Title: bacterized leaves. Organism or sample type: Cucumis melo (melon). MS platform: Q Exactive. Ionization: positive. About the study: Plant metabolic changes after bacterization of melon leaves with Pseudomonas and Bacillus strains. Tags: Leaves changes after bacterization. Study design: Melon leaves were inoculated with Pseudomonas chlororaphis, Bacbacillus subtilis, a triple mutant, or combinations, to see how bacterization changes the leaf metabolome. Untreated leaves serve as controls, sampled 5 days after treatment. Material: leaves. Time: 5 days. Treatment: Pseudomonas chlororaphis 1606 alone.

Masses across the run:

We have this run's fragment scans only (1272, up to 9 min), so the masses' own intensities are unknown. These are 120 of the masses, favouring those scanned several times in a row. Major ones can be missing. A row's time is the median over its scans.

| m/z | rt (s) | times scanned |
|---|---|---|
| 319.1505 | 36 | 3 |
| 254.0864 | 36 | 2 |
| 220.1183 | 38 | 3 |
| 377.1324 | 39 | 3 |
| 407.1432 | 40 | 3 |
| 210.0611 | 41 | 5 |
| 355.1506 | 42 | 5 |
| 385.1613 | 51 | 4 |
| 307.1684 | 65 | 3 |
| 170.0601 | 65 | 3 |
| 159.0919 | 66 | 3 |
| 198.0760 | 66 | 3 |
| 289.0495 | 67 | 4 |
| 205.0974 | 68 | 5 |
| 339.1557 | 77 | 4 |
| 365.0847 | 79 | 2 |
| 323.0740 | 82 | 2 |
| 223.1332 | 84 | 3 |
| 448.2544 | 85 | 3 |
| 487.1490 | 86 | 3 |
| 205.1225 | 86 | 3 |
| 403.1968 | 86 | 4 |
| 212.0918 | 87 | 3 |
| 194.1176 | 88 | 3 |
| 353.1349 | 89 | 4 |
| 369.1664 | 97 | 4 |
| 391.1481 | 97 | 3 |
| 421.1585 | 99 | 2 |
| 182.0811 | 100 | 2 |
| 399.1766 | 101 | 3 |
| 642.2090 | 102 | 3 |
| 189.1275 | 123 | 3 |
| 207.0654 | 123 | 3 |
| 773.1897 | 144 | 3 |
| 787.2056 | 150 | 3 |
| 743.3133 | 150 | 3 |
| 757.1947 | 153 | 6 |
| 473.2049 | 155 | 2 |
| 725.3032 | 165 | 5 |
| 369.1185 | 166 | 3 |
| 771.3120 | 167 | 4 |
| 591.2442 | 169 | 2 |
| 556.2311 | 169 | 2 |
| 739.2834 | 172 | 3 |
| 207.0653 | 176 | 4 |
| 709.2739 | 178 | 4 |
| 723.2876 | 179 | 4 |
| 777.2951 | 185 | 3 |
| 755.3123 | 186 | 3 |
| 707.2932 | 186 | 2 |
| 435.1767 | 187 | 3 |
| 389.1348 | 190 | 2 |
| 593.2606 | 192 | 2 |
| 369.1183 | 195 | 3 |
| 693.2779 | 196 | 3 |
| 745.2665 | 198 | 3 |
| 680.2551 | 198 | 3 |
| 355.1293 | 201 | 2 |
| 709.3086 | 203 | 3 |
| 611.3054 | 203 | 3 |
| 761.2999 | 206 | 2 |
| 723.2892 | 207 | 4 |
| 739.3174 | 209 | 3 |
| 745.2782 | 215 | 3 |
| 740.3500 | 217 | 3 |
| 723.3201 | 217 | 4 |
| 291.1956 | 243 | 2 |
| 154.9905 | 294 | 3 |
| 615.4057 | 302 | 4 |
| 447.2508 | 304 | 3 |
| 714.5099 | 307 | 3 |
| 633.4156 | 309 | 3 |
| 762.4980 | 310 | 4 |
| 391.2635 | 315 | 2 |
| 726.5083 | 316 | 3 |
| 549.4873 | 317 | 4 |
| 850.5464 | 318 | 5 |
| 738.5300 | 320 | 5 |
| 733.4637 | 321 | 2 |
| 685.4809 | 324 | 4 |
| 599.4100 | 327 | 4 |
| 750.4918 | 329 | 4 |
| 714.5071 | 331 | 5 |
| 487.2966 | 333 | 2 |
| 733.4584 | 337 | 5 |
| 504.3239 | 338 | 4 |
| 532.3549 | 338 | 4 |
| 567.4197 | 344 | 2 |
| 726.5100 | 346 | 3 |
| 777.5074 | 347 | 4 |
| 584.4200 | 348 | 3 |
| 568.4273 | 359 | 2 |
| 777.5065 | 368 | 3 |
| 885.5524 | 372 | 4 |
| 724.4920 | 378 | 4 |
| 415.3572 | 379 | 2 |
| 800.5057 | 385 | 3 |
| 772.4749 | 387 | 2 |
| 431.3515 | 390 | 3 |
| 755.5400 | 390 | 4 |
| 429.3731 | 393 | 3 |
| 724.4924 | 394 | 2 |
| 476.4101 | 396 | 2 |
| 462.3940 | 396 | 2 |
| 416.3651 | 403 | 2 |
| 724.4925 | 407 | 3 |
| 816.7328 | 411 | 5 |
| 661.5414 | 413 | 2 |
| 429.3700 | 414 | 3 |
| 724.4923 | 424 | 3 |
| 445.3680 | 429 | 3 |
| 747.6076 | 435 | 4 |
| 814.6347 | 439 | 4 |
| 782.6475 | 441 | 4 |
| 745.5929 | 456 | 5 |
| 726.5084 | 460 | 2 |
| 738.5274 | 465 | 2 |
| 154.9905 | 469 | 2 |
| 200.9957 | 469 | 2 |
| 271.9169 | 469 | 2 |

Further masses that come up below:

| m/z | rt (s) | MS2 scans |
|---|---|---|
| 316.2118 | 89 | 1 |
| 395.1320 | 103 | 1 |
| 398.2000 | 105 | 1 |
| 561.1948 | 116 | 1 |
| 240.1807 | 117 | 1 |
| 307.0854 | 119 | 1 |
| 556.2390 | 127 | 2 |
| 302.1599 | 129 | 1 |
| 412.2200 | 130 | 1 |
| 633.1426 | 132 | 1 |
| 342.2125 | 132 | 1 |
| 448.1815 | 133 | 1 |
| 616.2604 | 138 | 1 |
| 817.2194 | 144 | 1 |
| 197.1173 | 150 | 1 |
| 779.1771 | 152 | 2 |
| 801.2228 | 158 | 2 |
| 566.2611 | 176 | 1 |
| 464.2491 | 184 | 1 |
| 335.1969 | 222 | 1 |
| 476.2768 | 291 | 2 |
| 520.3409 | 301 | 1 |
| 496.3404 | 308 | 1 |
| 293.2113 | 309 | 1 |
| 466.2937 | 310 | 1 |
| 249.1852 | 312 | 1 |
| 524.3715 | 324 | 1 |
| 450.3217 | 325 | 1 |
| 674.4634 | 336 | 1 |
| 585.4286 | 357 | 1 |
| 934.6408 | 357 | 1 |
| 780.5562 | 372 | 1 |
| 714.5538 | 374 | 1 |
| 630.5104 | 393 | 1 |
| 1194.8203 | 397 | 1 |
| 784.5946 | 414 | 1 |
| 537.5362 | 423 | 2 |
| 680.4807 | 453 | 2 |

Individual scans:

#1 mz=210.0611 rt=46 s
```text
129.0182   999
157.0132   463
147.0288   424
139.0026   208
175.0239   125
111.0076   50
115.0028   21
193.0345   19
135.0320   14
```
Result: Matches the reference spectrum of Citric acid. Formula C6H8O7, ion [M+NH4]+, structure O=C(O)CC(O)(CC(=O)O)C(=O)O. Stereochemistry is not determined.
Assigned peaks:
  111.0076 C5H3O3+
  115.0028 C4H3O4+
  129.0182 C5H5O4+
  147.0288 C5H7O5+ loss of CH5NO2
  157.0132 C6H5O5+ loss of 2 H2O + NH3
  175.0239 C6H7O6+ loss of H2O + NH3
  193.0345 C6H9O7+ loss of NH3

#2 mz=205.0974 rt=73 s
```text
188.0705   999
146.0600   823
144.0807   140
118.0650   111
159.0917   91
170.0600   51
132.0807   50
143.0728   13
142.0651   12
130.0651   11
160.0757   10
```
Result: [M+H]+ of Tryptophan (C11H12N2O2); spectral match. NC(Cc1c[nH]c2ccccc12)C(=O)O Could also be O=C(O)CNCc1c[nH]c2ccccc12.
Assigned peaks:
  118.0650 C8H8N+ loss of C3H5NO2
  130.0651 C9H8N+ loss of C2H5NO2
  132.0807 C9H10N+ loss of C2H3NO2
  142.0651 C10H8N+ loss of CH5NO2
  144.0807 C10H10N+ loss of CH3NO2
  146.0600 C9H8NO+ loss of C2H5NO
  159.0917 C10H11N2+ loss of CH2O2
  160.0757 C10H10NO+ loss of CH3NO
  170.0600 C11H8NO+ loss of H2O + NH3
  188.0705 C11H10NO2+ loss of NH3

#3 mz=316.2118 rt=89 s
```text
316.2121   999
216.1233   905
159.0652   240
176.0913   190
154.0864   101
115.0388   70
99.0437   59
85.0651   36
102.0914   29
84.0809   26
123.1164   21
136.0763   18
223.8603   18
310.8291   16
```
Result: Tentatively COC(=O)CCC(=O)OCCN1C(C)(C)CC(O)CC1(C)C (C16H29NO5, [M+H]+). (p = 0.65).
Assigned peaks:
  99.0437 C5H7O2+
  115.0388 C5H7O3+
  154.0864 C8H12NO2+
  159.0652 C7H11O4+
  176.0913 C7H14NO4+
  216.1233 C10H18NO4+
  316.2121 C16H30NO5+ precursor
Structure candidates for C16H29NO5 [M+H]+, most likely first:
  COC(=O)CCC(=O)OCCN1C(C)(C)CC(O)CC1(C)C 0.65
  C=C(CC(=O)OC)OOCCN1C(C)(C)CC(O)CC1(C)C 0.06
  COC(=O)CCC(=O)OCCN1C(C)(C)CCC(O)C1(C)C 0.03
  other 0.26

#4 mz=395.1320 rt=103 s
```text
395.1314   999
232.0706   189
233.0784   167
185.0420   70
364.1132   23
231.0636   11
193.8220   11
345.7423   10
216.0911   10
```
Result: Neutral formula C17H24O9 ([M+Na]+); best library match Syringin, SMILES COc1cc(C=CCO)cc(OC)c1OC1OC(CO)C(O)C(O)C1O. Stereochemistry is not determined.
Assigned peaks:
  185.0420 C6H10NaO5+
  231.0636 C11H12NaO4+
  232.0706 C11H13NaO4+•
  233.0784 C11H14NaO4+
  364.1132 C16H21NaO8+•
  395.1314 C17H24NaO9+ precursor

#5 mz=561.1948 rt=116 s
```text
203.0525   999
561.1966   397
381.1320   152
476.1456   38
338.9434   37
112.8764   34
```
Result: [M+Na]+ of C26H34O12; a weak lead is Tanegoside (Not validated), COc1cc(C2OCC(C(OC3OC(CO)C(O)C(O)C3O)c3ccc(O)c(OC)c3)C2CO)ccc1O or something close to it. (p = 0.68).
Assigned peaks:
  203.0525 C6H12NaO6+
  381.1320 C20H22NaO6+
  561.1966 C26H34NaO12+ precursor

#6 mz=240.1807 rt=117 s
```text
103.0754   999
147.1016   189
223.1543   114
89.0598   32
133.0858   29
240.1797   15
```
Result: Tetraglyme, COCCOCCOCCOCCOC; C10H22O5, [M+NH4]+. No standard was run. (p = 0.97). Class: Organooxygen compounds.
Assigned peaks:
  103.0754 C5H11O2+ (*CCOCCOC)
  147.1016 C7H15O3+ (*CCOCCOCCOC)
  223.1543 C10H23O5+ loss of NH3
  240.1797 C10H26NO5+ precursor
Structure candidates for C10H22O5 [M+NH4]+, most likely first:
  Tetraglyme, COCCOCCOCCOCCOC 0.97
  other 0.03

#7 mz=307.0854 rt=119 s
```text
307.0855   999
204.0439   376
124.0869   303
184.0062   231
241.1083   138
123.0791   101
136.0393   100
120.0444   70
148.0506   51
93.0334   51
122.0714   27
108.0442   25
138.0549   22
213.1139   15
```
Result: [M+H]+ of C13H14N4O3S, probably Cc1cc(C)nc(NS(=O)(=O)c2ccc(NC=O)cc2)n1. (p = 0.73).
Assigned peaks:
  93.0334 C6H5O+
  108.0442 C6H6NO+
  120.0444 C7H6NO+ (*c1ccc(NC=O)cc1)
  122.0714 C6H8N3+ (*Nc1nc(C)cc(C)n1)
  123.0791 C6H9N3+•
  124.0869 C6H10N3+ (*Nc1nc(C)cc(C)n1)
  136.0393 C7H6NO2+
  138.0549 C7H8NO2+
  148.0506 C7H6N3O+
  184.0062 C7H6NO3S+ (*S(=O)(=O)c1ccc(NC=O)cc1)
  204.0439 C6H10N3O3S+
  213.1139 C12H13N4+ loss of CH2O3S
  241.1083 C13H13N4O+ loss of H2O2S
  307.0855 C13H15N4O3S+ precursor
Structure candidates for C13H14N4O3S [M+H]+, most likely first:
  Cc1cc(C)nc(NS(=O)(=O)c2ccc(NC=O)cc2)n1 0.73
  other 0.27

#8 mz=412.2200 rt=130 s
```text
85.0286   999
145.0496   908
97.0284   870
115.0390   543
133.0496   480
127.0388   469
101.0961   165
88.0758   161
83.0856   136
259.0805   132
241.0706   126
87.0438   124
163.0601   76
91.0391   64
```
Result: [M+NH4]+ of C17H30O10; probably 3-Hexenylvicianoside, CCC=CCCOC1OC(COC2OCC(O)C(O)C2O)C(O)C(O)C1O or a near isomer. (p = 0.74).
Assigned peaks:
  83.0856 C6H11+
  85.0286 C4H5O2+
  87.0438 C4H7O2+
  91.0391 C3H7O3+
  97.0284 C5H5O2+
  101.0961 C6H13O+
  115.0390 C5H7O3+
  127.0388 C6H7O3+
  133.0496 C5H9O4+
  145.0496 C6H9O4+
  163.0601 C6H11O5+
Structure candidates for C17H30O10 [M+NH4]+, most likely first:
  3-Hexenylvicianoside, CCC=CCCOC1OC(COC2OCC(O)C(O)C2O)C(O)C(O)C1O 0.40
  CCC=CCCOC1OC(COC2OC(CO)C(O)C2O)C(O)C(O)C1O 0.09
  CCC=CCCOC1OC(COC2OCC(O)(CO)C2O)C(O)C(O)C1O 0.04
  other 0.47

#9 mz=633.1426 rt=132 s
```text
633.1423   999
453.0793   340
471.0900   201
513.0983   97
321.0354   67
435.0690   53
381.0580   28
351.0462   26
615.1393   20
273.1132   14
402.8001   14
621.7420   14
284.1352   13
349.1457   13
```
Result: [M+Na]+ of C27H30O16; a weak lead is Lutonarin, O=c1cc(-c2ccc(O)c(O)c2)oc2cc(OC3OC(CO)C(O)C(O)C3O)c(C3OC(CO)C(O)C(O)C3O)c(O)c12 or something close to it. (p = 0.53).
Assigned peaks:
  273.1132 C16H17O4+
  351.0462 C17H12NaO7+
  381.0580 C18H14NaO8+
  435.0690 C21H16NaO9+
  453.0793 C21H18NaO10+
  471.0900 C21H20NaO11+
  513.0983 C23H22NaO12+
  633.1423 C27H30NaO16+ precursor
Structure candidates for C27H30O16 [M+Na]+, most likely first:
  Lutonarin, O=c1cc(-c2ccc(O)c(O)c2)oc2cc(OC3OC(CO)C(O)C(O)C3O)c(C3OC(CO)C(O)C(O)C3O)c(O)c12 0.20
  Meloside L, O=c1cc(-c2ccc(O)c(O)c2)oc2cc(O)c(C3OC(CO)C(O)C(O)C3OC3OC(CO)C(O)C(O)C3O)c(O)c12 0.06
  2''-O-Galactopyranosylorientin, O=c1cc(-c2ccc(O)c(O)c2)oc2c(C3OC(CO)C(O)C(O)C3OC3OC(CO)C(O)C(O)C3O)c(O)cc(O)c12 0.04
  other 0.70

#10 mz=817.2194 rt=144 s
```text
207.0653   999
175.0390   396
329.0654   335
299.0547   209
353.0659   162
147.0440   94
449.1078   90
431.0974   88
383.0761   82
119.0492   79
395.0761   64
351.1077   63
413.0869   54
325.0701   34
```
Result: [M+H]+ of C38H40O20; a weak lead is 7-O-(6-sinapoylglucosyl)isoorientin, COc1cc(C=CC(=O)OCC2OC(Oc3cc4oc(-c5ccc(O)c(O)c5)cc(=O)c4c(O)c3C3OC(CO)C(O)C(O)C3O)C(O)C(O)C2O)cc(OC)c1O or something close to it. (p = 0.53).
Assigned peaks:
  119.0492 C8H7O+
  147.0440 C9H7O2+
  175.0390 C10H7O3+
  207.0653 C11H11O4+
  299.0547 C16H11O6+
  329.0654 C17H13O7+
  351.1077 C17H19O8+
  353.0659 C19H13O7+
  383.0761 C20H15O8+
  395.0761 C21H15O8+
  413.0869 C21H17O9+
  431.0974 C21H19O10+
  449.1078 C21H21O11+
Structure candidates for C38H40O20 [M+H]+, most likely first:
  7-O-(6-sinapoylglucosyl)isoorientin, COc1cc(C=CC(=O)OCC2OC(Oc3cc4oc(-c5ccc(O)c(O)c5)cc(=O)c4c(O)c3C3OC(CO)C(O)C(O)C3O)C(O)C(O)C2O)cc(OC)c1O 0.27
  other 0.73

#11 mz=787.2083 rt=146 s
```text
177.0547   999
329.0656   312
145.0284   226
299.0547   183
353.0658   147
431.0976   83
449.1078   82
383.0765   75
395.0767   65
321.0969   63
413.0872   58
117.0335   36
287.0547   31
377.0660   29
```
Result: [M+H]+ of C37H38O19: COc1cc(C=CC(=O)OCC2OC(OC3C(c4c(O)cc5oc(-c6ccc(O)c(O)c6)cc(=O)c5c4O)OC(CO)C(O)C3O)C(O)C(O)C2O)ccc1O, or an isomer much like it. (p = 0.99). Class: Flavonoids.
Assigned peaks:
  145.0284 C9H5O2+
  177.0547 C10H9O3+
  299.0547 C16H11O6+
  321.0969 C16H17O7+
  329.0656 C17H13O7+
  353.0658 C19H13O7+
  383.0765 C20H15O8+
  395.0767 C21H15O8+
  413.0872 C21H17O9+
  431.0976 C21H19O10+
  449.1078 C21H21O11+
Structure candidates for C37H38O19 [M+H]+, most likely first:
  COc1cc(C=CC(=O)OCC2OC(OC3C(c4c(O)cc5oc(-c6ccc(O)c(O)c6)cc(=O)c5c4O)OC(CO)C(O)C3O)C(O)C(O)C2O)ccc1O 0.19
  7-O-(6-feruoylglucosyl)isoorientin, COc1cc(C=CC(=O)OCC2OC(Oc3cc4oc(-c5ccc(O)c(O)c5)cc(=O)c4c(O)c3C3OC(CO)C(O)C(O)C3O)C(O)C(O)C2O)ccc1O 0.08
  other 0.73

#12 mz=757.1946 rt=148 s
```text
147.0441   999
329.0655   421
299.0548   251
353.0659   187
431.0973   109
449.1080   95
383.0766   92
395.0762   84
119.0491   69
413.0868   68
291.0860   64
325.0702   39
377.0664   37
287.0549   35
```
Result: [M+H]+ of C36H36O18: Isoorientin 2''-[p-coumaroyl-(->6)-glucoside], O=C(C=Cc1ccc(O)cc1)OCC1OC(OC2C(c3c(O)cc4oc(-c5ccc(O)c(O)c5)cc(=O)c4c3O)OC(CO)C(O)C2O)C(O)C(O)C1O, or an isomer much like it. (p = 0.99).
Assigned peaks:
  119.0491 C8H7O+
  147.0441 C9H7O2+
  291.0860 C15H15O6+
  299.0548 C16H11O6+
  329.0655 C17H13O7+
  353.0659 C19H13O7+
  383.0766 C20H15O8+
  395.0762 C21H15O8+
  413.0868 C21H17O9+
  431.0973 C21H19O10+
  449.1080 C21H21O11+
Structure candidates for C36H36O18 [M+H]+, most likely first:
  Isoorientin 2''-[p-coumaroyl-(->6)-glucoside], O=C(C=Cc1ccc(O)cc1)OCC1OC(OC2C(c3c(O)cc4oc(-c5ccc(O)c(O)c5)cc(=O)c4c3O)OC(CO)C(O)C2O)C(O)C(O)C1O 0.10
  O=C(C=Cc1ccc(O)cc1)OCC1OC(Oc2cc3oc(-c4ccc(O)c(O)c4)cc(=O)c3c(O)c2C2OC(CO)C(O)C(O)C2O)C(O)C(O)C1O (in silico) 0.07
  other 0.83

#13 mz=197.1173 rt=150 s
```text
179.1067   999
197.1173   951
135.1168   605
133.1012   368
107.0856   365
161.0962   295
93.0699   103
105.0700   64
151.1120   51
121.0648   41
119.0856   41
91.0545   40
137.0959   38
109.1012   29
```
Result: Putatively Loliolide (C11H16O3, [M+H]+): CC12CC(O)CC(C)(C)C1=CC(=O)O2.
Assigned peaks:
  91.0545 C7H7+
  93.0699 C7H9+
  105.0700 C8H9+ loss of C3H8O3
  107.0856 C8H11+ loss of C3H6O3
  109.1012 C8H13+ loss of C3H4O3
  119.0856 C9H11+ loss of C2H6O3
  121.0648 C8H9O+ loss of C3H8O2
  133.1012 C10H13+ loss of CH2O2 + H2O
  135.1168 C10H15+ loss of CH2O3
  137.0959 C9H13O+ loss of C2H4O2
  151.1120 C10H15O+ loss of CH2O2
  161.0962 C11H13O+ loss of 2 H2O
  179.1067 C11H15O2+ loss of H2O
  197.1173 C11H17O3+ precursor

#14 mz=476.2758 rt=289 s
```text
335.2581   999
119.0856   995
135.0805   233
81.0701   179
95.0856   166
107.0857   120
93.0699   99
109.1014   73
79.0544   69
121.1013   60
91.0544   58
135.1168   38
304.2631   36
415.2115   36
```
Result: lysophosphatidylethanolamine; LPE 18:3; C23H42NO7P; [M+H]+.
Assigned peaks:
  79.0544 C6H7+
  81.0701 C6H9+
  91.0544 C7H7+
  93.0699 C7H9+
  95.0856 C7H11+
  107.0857 C8H11+
  109.1014 C8H13+
  119.0856 C9H11+
  121.1013 C9H13+
  135.0805 C9H11O+
  335.2581 C21H35O3+

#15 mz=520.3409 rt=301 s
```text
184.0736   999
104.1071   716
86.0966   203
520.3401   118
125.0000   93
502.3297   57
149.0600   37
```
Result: lysophosphatidylcholine; LPC 18:2; C26H50NO7P; [M+H]+. The chain is known only by its carbons and double bonds.
Assigned peaks:
  86.0966 C5H12N+
  104.1071 C5H14NO+
  125.0000 C2H6O4P+
  184.0736 C5H15NO4P+
  502.3297 C26H49NO6P+ loss of H2O
  520.3401 C26H51NO7P+ precursor

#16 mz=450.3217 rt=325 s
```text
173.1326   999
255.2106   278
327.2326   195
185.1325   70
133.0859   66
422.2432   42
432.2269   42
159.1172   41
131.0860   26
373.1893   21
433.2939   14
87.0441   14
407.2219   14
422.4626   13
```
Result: [M+NH4]+ of C26H40O5, probably CC(C)c1ccc2c(c1)CCC1C(C)(C(=O)OCCOCCOCCO)CCCC21C. (p = 0.75).
Assigned peaks:
  159.1172 C12H15+
  173.1326 C13H17+
  185.1325 C14H17+
  255.2106 C19H27+ (*C1(C)CCCC2(C)c3ccc(C(C)C)cc3CCC12)
Structure candidates for C26H40O5 [M+NH4]+, most likely first:
  CC(C)c1ccc2c(c1)CCC1C(C)(C(=O)OCCOCCOCCO)CCCC21C 0.75
  other 0.25

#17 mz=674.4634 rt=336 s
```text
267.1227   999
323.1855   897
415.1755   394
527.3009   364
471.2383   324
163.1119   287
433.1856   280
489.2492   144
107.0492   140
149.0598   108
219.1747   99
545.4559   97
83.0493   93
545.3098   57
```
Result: [M+NH4]+ of C39H60O8, probably CC(C)(C)c1cc(CCC(=O)OCC(CO)(CO)COC(=O)CCc2cc(C(C)(C)C)c(O)c(C(C)(C)C)c2)cc(C(C)(C)C)c1O. (p = 0.77). Class: Benzene and substituted derivatives.
Assigned peaks:
  83.0493 C5H7O+
  107.0492 C7H7O+ hydroxybenzyl
  149.0598 C9H9O2+
  163.1119 C11H15O+
  219.1747 C15H23O+ (*Cc1cc(C(C)(C)C)c(O)c(C(C)(C)C)c1)
  267.1227 C14H19O5+
  323.1855 C18H27O5+
  433.1856 C23H29O8+
  489.2492 C27H37O8+
  545.3098 C31H45O8+
  545.4559 C35H61O4+
Structure candidates for C39H60O8 [M+NH4]+, most likely first:
  CC(C)(C)c1cc(CCC(=O)OCC(CO)(CO)COC(=O)CCc2cc(C(C)(C)C)c(O)c(C(C)(C)C)c2)cc(C(C)(C)C)c1O 0.77
  other 0.23

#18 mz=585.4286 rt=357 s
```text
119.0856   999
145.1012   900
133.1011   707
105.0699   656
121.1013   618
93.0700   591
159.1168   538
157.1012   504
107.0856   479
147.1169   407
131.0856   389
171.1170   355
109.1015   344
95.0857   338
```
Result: C40H56O3, [M+H]+: Antheraxanthin or an isomer (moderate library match). CC(C=CC=C(C)C=CC1=C(C)CC(O)CC1(C)C)=CC=CC=C(C)C=CC=C(C)C=CC12OC1(C)CC(O)CC2(C)C.
Assigned peaks:
  93.0700 C7H9+
  95.0857 C7H11+
  105.0699 C8H9+
  107.0856 C8H11+
  109.1015 C8H13+
  119.0856 C9H11+
  121.1013 C9H13+
  131.0856 C10H11+
  133.1011 C10H13+
  145.1012 C11H13+
  147.1169 C11H15+
  157.1012 C12H13+
  159.1168 C12H15+
  171.1170 C13H15+

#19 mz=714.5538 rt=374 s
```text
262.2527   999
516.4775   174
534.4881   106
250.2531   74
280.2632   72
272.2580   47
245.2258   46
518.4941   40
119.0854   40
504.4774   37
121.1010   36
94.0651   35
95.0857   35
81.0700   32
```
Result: A weak lead: HexCer 34:2;O3, C40H75NO9, [M+H]+. (p = 0.63).
Assigned peaks:
  245.2258 C18H29+
  250.2531 C17H32N+
  262.2527 C18H32N+
  272.2580 C16H34NO2+
  280.2632 C18H34NO+
  516.4775 C34H62NO2+
  518.4941 C34H64NO2+
  534.4881 C34H64NO3+

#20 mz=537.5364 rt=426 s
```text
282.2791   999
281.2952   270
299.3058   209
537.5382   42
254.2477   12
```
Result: [M+H]+ of C34H68N2O2; probably N-[2-(hexadecanoylamino)ethyl]hexadecanamide, CCCCCCCCCCCCCCCC(=O)NCCNC(=O)CCCCCCCCCCCCCCC or a near isomer. (p = 0.73). Class: Fatty Acyls.
Assigned peaks:
  281.2952 C18H37N2+
  282.2791 C18H36NO+
  299.3058 C18H39N2O+
  537.5382 C34H69N2O2+ precursor

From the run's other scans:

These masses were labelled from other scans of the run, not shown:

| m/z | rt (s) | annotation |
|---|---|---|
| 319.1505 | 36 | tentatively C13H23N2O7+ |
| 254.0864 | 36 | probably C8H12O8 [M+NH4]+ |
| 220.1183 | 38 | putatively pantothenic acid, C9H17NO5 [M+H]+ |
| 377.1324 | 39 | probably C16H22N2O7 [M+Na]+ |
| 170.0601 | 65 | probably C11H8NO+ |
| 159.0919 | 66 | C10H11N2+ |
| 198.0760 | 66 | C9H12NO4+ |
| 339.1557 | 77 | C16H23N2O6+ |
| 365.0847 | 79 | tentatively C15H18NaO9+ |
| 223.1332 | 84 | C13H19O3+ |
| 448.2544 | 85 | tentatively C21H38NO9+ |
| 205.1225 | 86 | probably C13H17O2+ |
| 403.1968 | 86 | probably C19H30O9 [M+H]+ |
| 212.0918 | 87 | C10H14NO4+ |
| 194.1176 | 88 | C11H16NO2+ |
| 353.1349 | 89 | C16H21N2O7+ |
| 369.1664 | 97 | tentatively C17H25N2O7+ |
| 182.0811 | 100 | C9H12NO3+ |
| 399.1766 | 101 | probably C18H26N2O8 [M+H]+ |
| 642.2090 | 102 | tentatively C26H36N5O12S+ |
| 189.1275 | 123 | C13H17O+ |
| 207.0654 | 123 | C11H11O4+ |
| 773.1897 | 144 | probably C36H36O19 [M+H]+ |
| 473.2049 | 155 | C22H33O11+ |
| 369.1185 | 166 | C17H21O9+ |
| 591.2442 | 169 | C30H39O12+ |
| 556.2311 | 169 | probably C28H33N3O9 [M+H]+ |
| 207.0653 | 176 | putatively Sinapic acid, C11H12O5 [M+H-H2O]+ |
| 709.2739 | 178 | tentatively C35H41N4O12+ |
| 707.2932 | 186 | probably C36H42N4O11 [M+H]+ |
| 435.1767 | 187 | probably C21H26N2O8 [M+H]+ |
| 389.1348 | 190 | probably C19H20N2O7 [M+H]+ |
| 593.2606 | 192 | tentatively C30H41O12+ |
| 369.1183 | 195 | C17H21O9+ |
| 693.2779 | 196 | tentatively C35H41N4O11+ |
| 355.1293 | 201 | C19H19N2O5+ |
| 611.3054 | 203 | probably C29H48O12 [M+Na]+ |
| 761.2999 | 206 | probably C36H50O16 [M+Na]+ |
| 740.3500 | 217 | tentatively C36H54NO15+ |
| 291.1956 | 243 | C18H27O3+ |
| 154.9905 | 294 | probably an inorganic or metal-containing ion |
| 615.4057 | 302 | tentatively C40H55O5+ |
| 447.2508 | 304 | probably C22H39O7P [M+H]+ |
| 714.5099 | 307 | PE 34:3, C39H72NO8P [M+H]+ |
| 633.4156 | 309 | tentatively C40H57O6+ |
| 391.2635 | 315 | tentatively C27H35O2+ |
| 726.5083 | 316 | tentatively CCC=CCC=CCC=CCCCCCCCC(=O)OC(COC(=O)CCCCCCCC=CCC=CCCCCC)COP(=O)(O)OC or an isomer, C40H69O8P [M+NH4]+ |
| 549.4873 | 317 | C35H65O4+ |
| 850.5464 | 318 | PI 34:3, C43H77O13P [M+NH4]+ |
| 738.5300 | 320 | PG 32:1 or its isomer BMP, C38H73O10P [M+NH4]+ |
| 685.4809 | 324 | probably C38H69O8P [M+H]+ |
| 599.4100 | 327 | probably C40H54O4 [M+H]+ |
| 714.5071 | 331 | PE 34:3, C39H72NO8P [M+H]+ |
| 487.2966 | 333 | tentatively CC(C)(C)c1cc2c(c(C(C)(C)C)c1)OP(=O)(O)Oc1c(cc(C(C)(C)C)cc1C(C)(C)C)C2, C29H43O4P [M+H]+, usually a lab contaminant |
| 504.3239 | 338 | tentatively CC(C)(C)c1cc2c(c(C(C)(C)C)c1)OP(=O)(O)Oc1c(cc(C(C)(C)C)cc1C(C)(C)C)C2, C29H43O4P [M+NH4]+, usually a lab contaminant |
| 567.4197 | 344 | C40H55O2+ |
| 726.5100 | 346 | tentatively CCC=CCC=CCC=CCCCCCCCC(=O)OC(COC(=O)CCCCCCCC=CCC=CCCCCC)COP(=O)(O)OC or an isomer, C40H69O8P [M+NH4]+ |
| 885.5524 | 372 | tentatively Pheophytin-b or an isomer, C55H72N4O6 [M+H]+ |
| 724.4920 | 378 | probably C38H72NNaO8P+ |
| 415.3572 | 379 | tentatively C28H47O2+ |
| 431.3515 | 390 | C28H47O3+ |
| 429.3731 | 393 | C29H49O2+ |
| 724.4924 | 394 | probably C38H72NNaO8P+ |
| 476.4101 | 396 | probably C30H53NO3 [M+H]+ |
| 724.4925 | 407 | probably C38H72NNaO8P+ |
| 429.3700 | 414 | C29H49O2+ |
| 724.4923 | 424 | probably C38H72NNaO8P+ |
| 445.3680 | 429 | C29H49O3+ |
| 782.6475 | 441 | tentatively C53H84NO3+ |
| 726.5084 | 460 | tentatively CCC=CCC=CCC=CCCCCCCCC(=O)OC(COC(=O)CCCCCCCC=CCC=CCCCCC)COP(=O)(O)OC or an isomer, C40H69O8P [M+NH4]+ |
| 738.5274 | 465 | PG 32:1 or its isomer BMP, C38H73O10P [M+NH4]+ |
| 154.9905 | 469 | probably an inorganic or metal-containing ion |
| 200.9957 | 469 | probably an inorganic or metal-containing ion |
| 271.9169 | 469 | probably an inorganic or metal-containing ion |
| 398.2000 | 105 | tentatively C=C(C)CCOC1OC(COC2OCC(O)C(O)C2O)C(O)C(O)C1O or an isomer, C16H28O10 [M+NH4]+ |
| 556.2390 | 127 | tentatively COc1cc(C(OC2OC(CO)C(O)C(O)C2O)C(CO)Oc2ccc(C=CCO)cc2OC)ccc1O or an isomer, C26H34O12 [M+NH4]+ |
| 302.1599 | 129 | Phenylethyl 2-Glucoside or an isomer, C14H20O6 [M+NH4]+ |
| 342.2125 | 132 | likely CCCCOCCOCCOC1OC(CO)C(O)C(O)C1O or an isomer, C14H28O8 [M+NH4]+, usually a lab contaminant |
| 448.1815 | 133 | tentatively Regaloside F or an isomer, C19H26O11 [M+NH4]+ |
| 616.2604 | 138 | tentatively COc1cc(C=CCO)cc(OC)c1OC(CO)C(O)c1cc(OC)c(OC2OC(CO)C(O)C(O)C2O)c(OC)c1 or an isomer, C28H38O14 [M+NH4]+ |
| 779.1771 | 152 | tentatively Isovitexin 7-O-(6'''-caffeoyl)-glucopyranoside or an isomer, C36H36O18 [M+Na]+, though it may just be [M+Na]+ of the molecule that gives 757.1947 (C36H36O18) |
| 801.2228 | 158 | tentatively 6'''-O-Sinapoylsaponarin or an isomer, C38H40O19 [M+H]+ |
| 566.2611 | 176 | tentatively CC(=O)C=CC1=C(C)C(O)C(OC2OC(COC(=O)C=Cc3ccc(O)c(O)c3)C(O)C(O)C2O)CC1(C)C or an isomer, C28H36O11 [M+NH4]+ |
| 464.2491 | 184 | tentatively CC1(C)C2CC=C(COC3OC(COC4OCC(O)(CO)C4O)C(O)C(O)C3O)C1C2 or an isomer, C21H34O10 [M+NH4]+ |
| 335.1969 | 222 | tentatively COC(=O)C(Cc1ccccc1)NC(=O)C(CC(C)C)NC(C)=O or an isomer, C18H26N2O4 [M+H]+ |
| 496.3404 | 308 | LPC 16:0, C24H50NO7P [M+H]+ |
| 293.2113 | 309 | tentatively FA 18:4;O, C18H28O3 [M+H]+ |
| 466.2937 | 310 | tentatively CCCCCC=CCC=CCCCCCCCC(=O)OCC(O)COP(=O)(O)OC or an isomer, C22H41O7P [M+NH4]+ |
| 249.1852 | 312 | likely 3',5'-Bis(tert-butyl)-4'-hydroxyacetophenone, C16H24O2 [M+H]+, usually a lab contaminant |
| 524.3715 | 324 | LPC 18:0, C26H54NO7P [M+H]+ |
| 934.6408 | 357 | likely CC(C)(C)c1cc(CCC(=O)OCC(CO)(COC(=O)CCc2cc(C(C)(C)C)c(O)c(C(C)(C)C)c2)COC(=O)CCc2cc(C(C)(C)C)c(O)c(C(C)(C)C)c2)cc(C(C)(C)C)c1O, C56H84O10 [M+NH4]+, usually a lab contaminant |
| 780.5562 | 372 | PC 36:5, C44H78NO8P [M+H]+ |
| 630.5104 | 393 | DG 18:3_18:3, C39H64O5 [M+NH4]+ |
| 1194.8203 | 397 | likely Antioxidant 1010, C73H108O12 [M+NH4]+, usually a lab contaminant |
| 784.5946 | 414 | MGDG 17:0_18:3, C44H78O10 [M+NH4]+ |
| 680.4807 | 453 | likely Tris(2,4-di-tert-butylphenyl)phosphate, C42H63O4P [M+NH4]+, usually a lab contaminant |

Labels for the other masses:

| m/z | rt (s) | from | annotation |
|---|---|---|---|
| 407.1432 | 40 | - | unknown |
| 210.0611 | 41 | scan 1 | putatively Citric acid, C6H8O7 [M+NH4]+ |
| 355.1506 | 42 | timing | probably [M+H]+ of the molecule that gives 377.1324 (C16H22N2O7) |
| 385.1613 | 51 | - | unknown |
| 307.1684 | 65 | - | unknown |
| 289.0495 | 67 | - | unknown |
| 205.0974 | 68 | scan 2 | putatively Tryptophan or an isomer, C11H12N2O2 [M+H]+ |
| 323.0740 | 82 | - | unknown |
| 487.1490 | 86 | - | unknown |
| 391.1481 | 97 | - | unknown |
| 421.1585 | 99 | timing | probably [M+Na]+ of the molecule that gives 399.1766 (C18H26N2O8) |
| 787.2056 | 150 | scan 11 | COc1cc(C=CC(=O)OCC2OC(OC3C(c4c(O)cc5oc(-c6ccc(O)c(O)c6)cc(=O)c5c4O)OC(CO)C(O)C3O)C(O)C(O)C2O)ccc1O or an isomer, C37H38O19 [M+H]+ |
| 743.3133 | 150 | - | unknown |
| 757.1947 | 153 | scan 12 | Isoorientin 2''-[p-coumaroyl-(->6)-glucoside] or an isomer, C36H36O18 [M+H]+ |
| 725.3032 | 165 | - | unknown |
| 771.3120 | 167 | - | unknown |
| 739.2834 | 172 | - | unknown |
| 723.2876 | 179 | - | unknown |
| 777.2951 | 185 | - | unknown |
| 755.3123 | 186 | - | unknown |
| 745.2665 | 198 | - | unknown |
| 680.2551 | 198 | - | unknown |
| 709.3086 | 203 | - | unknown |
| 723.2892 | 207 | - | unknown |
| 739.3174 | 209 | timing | probably [M+H]+ of the molecule that gives 761.2999 (C36H50O16) |
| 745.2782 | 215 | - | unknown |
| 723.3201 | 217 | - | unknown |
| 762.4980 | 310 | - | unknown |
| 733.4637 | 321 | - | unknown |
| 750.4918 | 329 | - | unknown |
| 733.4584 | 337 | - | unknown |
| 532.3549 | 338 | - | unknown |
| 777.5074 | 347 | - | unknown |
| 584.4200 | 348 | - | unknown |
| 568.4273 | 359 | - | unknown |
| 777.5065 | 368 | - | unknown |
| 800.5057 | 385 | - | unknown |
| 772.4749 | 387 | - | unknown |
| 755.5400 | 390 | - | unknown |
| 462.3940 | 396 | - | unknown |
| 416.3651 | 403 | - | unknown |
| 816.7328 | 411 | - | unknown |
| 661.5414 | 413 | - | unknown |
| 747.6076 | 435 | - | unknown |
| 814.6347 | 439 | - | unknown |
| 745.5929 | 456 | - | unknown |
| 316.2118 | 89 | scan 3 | tentatively COC(=O)CCC(=O)OCCN1C(C)(C)CC(O)CC1(C)C, C16H29NO5 [M+H]+, usually a lab contaminant |
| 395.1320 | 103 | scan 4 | putatively Syringin or an isomer, C17H24O9 [M+Na]+ |
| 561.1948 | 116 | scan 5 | tentatively Tanegoside (Not validated) or an isomer, C26H34O12 [M+Na]+ |
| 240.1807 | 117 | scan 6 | Tetraglyme, C10H22O5 [M+NH4]+, usually a lab contaminant |
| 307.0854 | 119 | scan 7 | likely Cc1cc(C)nc(NS(=O)(=O)c2ccc(NC=O)cc2)n1, C13H14N4O3S [M+H]+ |
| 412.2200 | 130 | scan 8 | likely 3-Hexenylvicianoside or an isomer, C17H30O10 [M+NH4]+ |
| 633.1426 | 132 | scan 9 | tentatively Lutonarin or an isomer, C27H30O16 [M+Na]+ |
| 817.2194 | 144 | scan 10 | tentatively 7-O-(6-sinapoylglucosyl)isoorientin or an isomer, C38H40O20 [M+H]+ |
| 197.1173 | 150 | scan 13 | putatively Loliolide, C11H16O3 [M+H]+ |
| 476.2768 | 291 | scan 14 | LPE 18:3, C23H42NO7P [M+H]+ |
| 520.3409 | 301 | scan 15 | LPC 18:2, C26H50NO7P [M+H]+ |
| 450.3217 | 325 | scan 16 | likely CC(C)c1ccc2c(c1)CCC1C(C)(C(=O)OCCOCCOCCO)CCCC21C, C26H40O5 [M+NH4]+, usually a lab contaminant |
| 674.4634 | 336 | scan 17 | likely CC(C)(C)c1cc(CCC(=O)OCC(CO)(CO)COC(=O)CCc2cc(C(C)(C)C)c(O)c(C(C)(C)C)c2)cc(C(C)(C)C)c1O, C39H60O8 [M+NH4]+, usually a lab contaminant |
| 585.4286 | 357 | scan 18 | tentatively Antheraxanthin or an isomer, C40H56O3 [M+H]+ |
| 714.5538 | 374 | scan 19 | tentatively HexCer 34:2;O3, C40H75NO9 [M+H]+ |
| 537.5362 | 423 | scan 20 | likely N-[2-(hexadecanoylamino)ethyl]hexadecanamide or an isomer, C34H68N2O2 [M+H]+, usually a lab contaminant |

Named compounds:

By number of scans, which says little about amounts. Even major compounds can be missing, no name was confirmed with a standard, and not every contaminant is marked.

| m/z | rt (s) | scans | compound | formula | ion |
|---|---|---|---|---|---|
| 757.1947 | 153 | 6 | Isoorientin 2''-[p-coumaroyl-(->6)-glucoside] or an isomer | C36H36O18 | [M+H]+ |
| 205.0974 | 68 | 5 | putatively Tryptophan or an isomer | C11H12N2O2 | [M+H]+ |
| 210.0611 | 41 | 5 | putatively Citric acid | C6H8O7 | [M+NH4]+ |
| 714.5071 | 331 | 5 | PE 34:3 | C39H72NO8P | [M+H]+ |
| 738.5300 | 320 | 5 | PG 32:1 or its isomer BMP | C38H73O10P | [M+NH4]+ |
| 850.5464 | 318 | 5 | PI 34:3 | C43H77O13P | [M+NH4]+ |
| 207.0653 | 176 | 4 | putatively Sinapic acid | C11H12O5 | [M+H-H2O]+ |
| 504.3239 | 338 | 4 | tentatively CC(C)(C)c1cc2c(c(C(C)(C)C)c1)OP(=O)(O)Oc1c(cc(C(C)(C)C)cc1C(C)(C)C)C2, usually a lab contaminant | C29H43O4P | [M+NH4]+ |
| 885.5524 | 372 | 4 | tentatively Pheophytin-b or an isomer | C55H72N4O6 | [M+H]+ |
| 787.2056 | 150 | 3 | COc1cc(C=CC(=O)OCC2OC(OC3C(c4c(O)cc5oc(-c6ccc(O)c(O)c6)cc(=O)c5c4O)OC(CO)C(O)C3O)C(O)C(O)C2O)ccc1O or an isomer | C37H38O19 | [M+H]+ |
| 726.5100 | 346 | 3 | tentatively CCC=CCC=CCC=CCCCCCCCC(=O)OC(COC(=O)CCCCCCCC=CCC=CCCCCC)COP(=O)(O)OC or an isomer | C40H69O8P | [M+NH4]+ |
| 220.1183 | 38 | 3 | putatively pantothenic acid | C9H17NO5 | [M+H]+ |
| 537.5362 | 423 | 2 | likely N-[2-(hexadecanoylamino)ethyl]hexadecanamide or an isomer, usually a lab contaminant | C34H68N2O2 | [M+H]+ |
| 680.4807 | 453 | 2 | likely Tris(2,4-di-tert-butylphenyl)phosphate, usually a lab contaminant | C42H63O4P | [M+NH4]+ |
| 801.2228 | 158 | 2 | tentatively 6'''-O-Sinapoylsaponarin or an isomer | C38H40O19 | [M+H]+ |
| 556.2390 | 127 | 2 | tentatively COc1cc(C(OC2OC(CO)C(O)C(O)C2O)C(CO)Oc2ccc(C=CCO)cc2OC)ccc1O or an isomer | C26H34O12 | [M+NH4]+ |
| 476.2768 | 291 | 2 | LPE 18:3 | C23H42NO7P | [M+H]+ |
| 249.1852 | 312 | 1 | likely 3',5'-Bis(tert-butyl)-4'-hydroxyacetophenone, usually a lab contaminant | C16H24O2 | [M+H]+ |
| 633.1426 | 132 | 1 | tentatively Lutonarin or an isomer | C27H30O16 | [M+Na]+ |
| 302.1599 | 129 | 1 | Phenylethyl 2-Glucoside or an isomer | C14H20O6 | [M+NH4]+ |
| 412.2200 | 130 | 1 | likely 3-Hexenylvicianoside or an isomer | C17H30O10 | [M+NH4]+ |
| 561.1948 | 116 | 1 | tentatively Tanegoside (Not validated) or an isomer | C26H34O12 | [M+Na]+ |
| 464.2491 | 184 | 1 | tentatively CC1(C)C2CC=C(COC3OC(COC4OCC(O)(CO)C4O)C(O)C(O)C3O)C1C2 or an isomer | C21H34O10 | [M+NH4]+ |
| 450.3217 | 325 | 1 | likely CC(C)c1ccc2c(c1)CCC1C(C)(C(=O)OCCOCCOCCO)CCCC21C, usually a lab contaminant | C26H40O5 | [M+NH4]+ |
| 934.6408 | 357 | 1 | likely CC(C)(C)c1cc(CCC(=O)OCC(CO)(COC(=O)CCc2cc(C(C)(C)C)c(O)c(C(C)(C)C)c2)COC(=O)CCc2cc(C(C)(C)C)c(O)c(C(C)(C)C)c2)cc(C(C)(C)C)c1O, usually a lab contaminant | C56H84O10 | [M+NH4]+ |
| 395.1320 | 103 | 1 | putatively Syringin or an isomer | C17H24O9 | [M+Na]+ |
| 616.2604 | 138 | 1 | tentatively COc1cc(C=CCO)cc(OC)c1OC(CO)C(O)c1cc(OC)c(OC2OC(CO)C(O)C(O)C2O)c(OC)c1 or an isomer | C28H38O14 | [M+NH4]+ |
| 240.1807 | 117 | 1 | Tetraglyme, usually a lab contaminant | C10H22O5 | [M+NH4]+ |
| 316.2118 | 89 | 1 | tentatively COC(=O)CCC(=O)OCCN1C(C)(C)CC(O)CC1(C)C, usually a lab contaminant | C16H29NO5 | [M+H]+ |
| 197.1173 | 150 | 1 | putatively Loliolide | C11H16O3 | [M+H]+ |
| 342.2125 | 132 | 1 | likely CCCCOCCOCCOC1OC(CO)C(O)C(O)C1O or an isomer, usually a lab contaminant | C14H28O8 | [M+NH4]+ |
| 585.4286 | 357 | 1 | tentatively Antheraxanthin or an isomer | C40H56O3 | [M+H]+ |
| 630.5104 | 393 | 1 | DG 18:3_18:3 | C39H64O5 | [M+NH4]+ |
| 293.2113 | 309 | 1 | tentatively FA 18:4;O | C18H28O3 | [M+H]+ |
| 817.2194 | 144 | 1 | tentatively 7-O-(6-sinapoylglucosyl)isoorientin or an isomer | C38H40O20 | [M+H]+ |
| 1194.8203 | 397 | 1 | likely Antioxidant 1010, usually a lab contaminant | C73H108O12 | [M+NH4]+ |
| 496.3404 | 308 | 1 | LPC 16:0 | C24H50NO7P | [M+H]+ |
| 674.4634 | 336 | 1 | likely CC(C)(C)c1cc(CCC(=O)OCC(CO)(CO)COC(=O)CCc2cc(C(C)(C)C)c(O)c(C(C)(C)C)c2)cc(C(C)(C)C)c1O, usually a lab contaminant | C39H60O8 | [M+NH4]+ |
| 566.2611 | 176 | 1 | tentatively CC(=O)C=CC1=C(C)C(O)C(OC2OC(COC(=O)C=Cc3ccc(O)c(O)c3)C(O)C(O)C2O)CC1(C)C or an isomer | C28H36O11 | [M+NH4]+ |
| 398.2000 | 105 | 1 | tentatively C=C(C)CCOC1OC(COC2OCC(O)C(O)C2O)C(O)C(O)C1O or an isomer | C16H28O10 | [M+NH4]+ |
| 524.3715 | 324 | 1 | LPC 18:0 | C26H54NO7P | [M+H]+ |
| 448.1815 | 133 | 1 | tentatively Regaloside F or an isomer | C19H26O11 | [M+NH4]+ |
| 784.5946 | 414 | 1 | MGDG 17:0_18:3 | C44H78O10 | [M+NH4]+ |
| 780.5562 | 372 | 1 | PC 36:5 | C44H78NO8P | [M+H]+ |
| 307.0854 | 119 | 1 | likely Cc1cc(C)nc(NS(=O)(=O)c2ccc(NC=O)cc2)n1 | C13H14N4O3S | [M+H]+ |
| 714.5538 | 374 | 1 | tentatively HexCer 34:2;O3 | C40H75NO9 | [M+H]+ |
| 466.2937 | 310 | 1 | tentatively CCCCCC=CCC=CCCCCCCCC(=O)OCC(O)COP(=O)(O)OC or an isomer | C22H41O7P | [M+NH4]+ |
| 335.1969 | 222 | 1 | tentatively COC(=O)C(Cc1ccccc1)NC(=O)C(CC(C)C)NC(C)=O or an isomer | C18H26N2O4 | [M+H]+ |
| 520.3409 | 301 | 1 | LPC 18:2 | C26H50NO7P | [M+H]+ |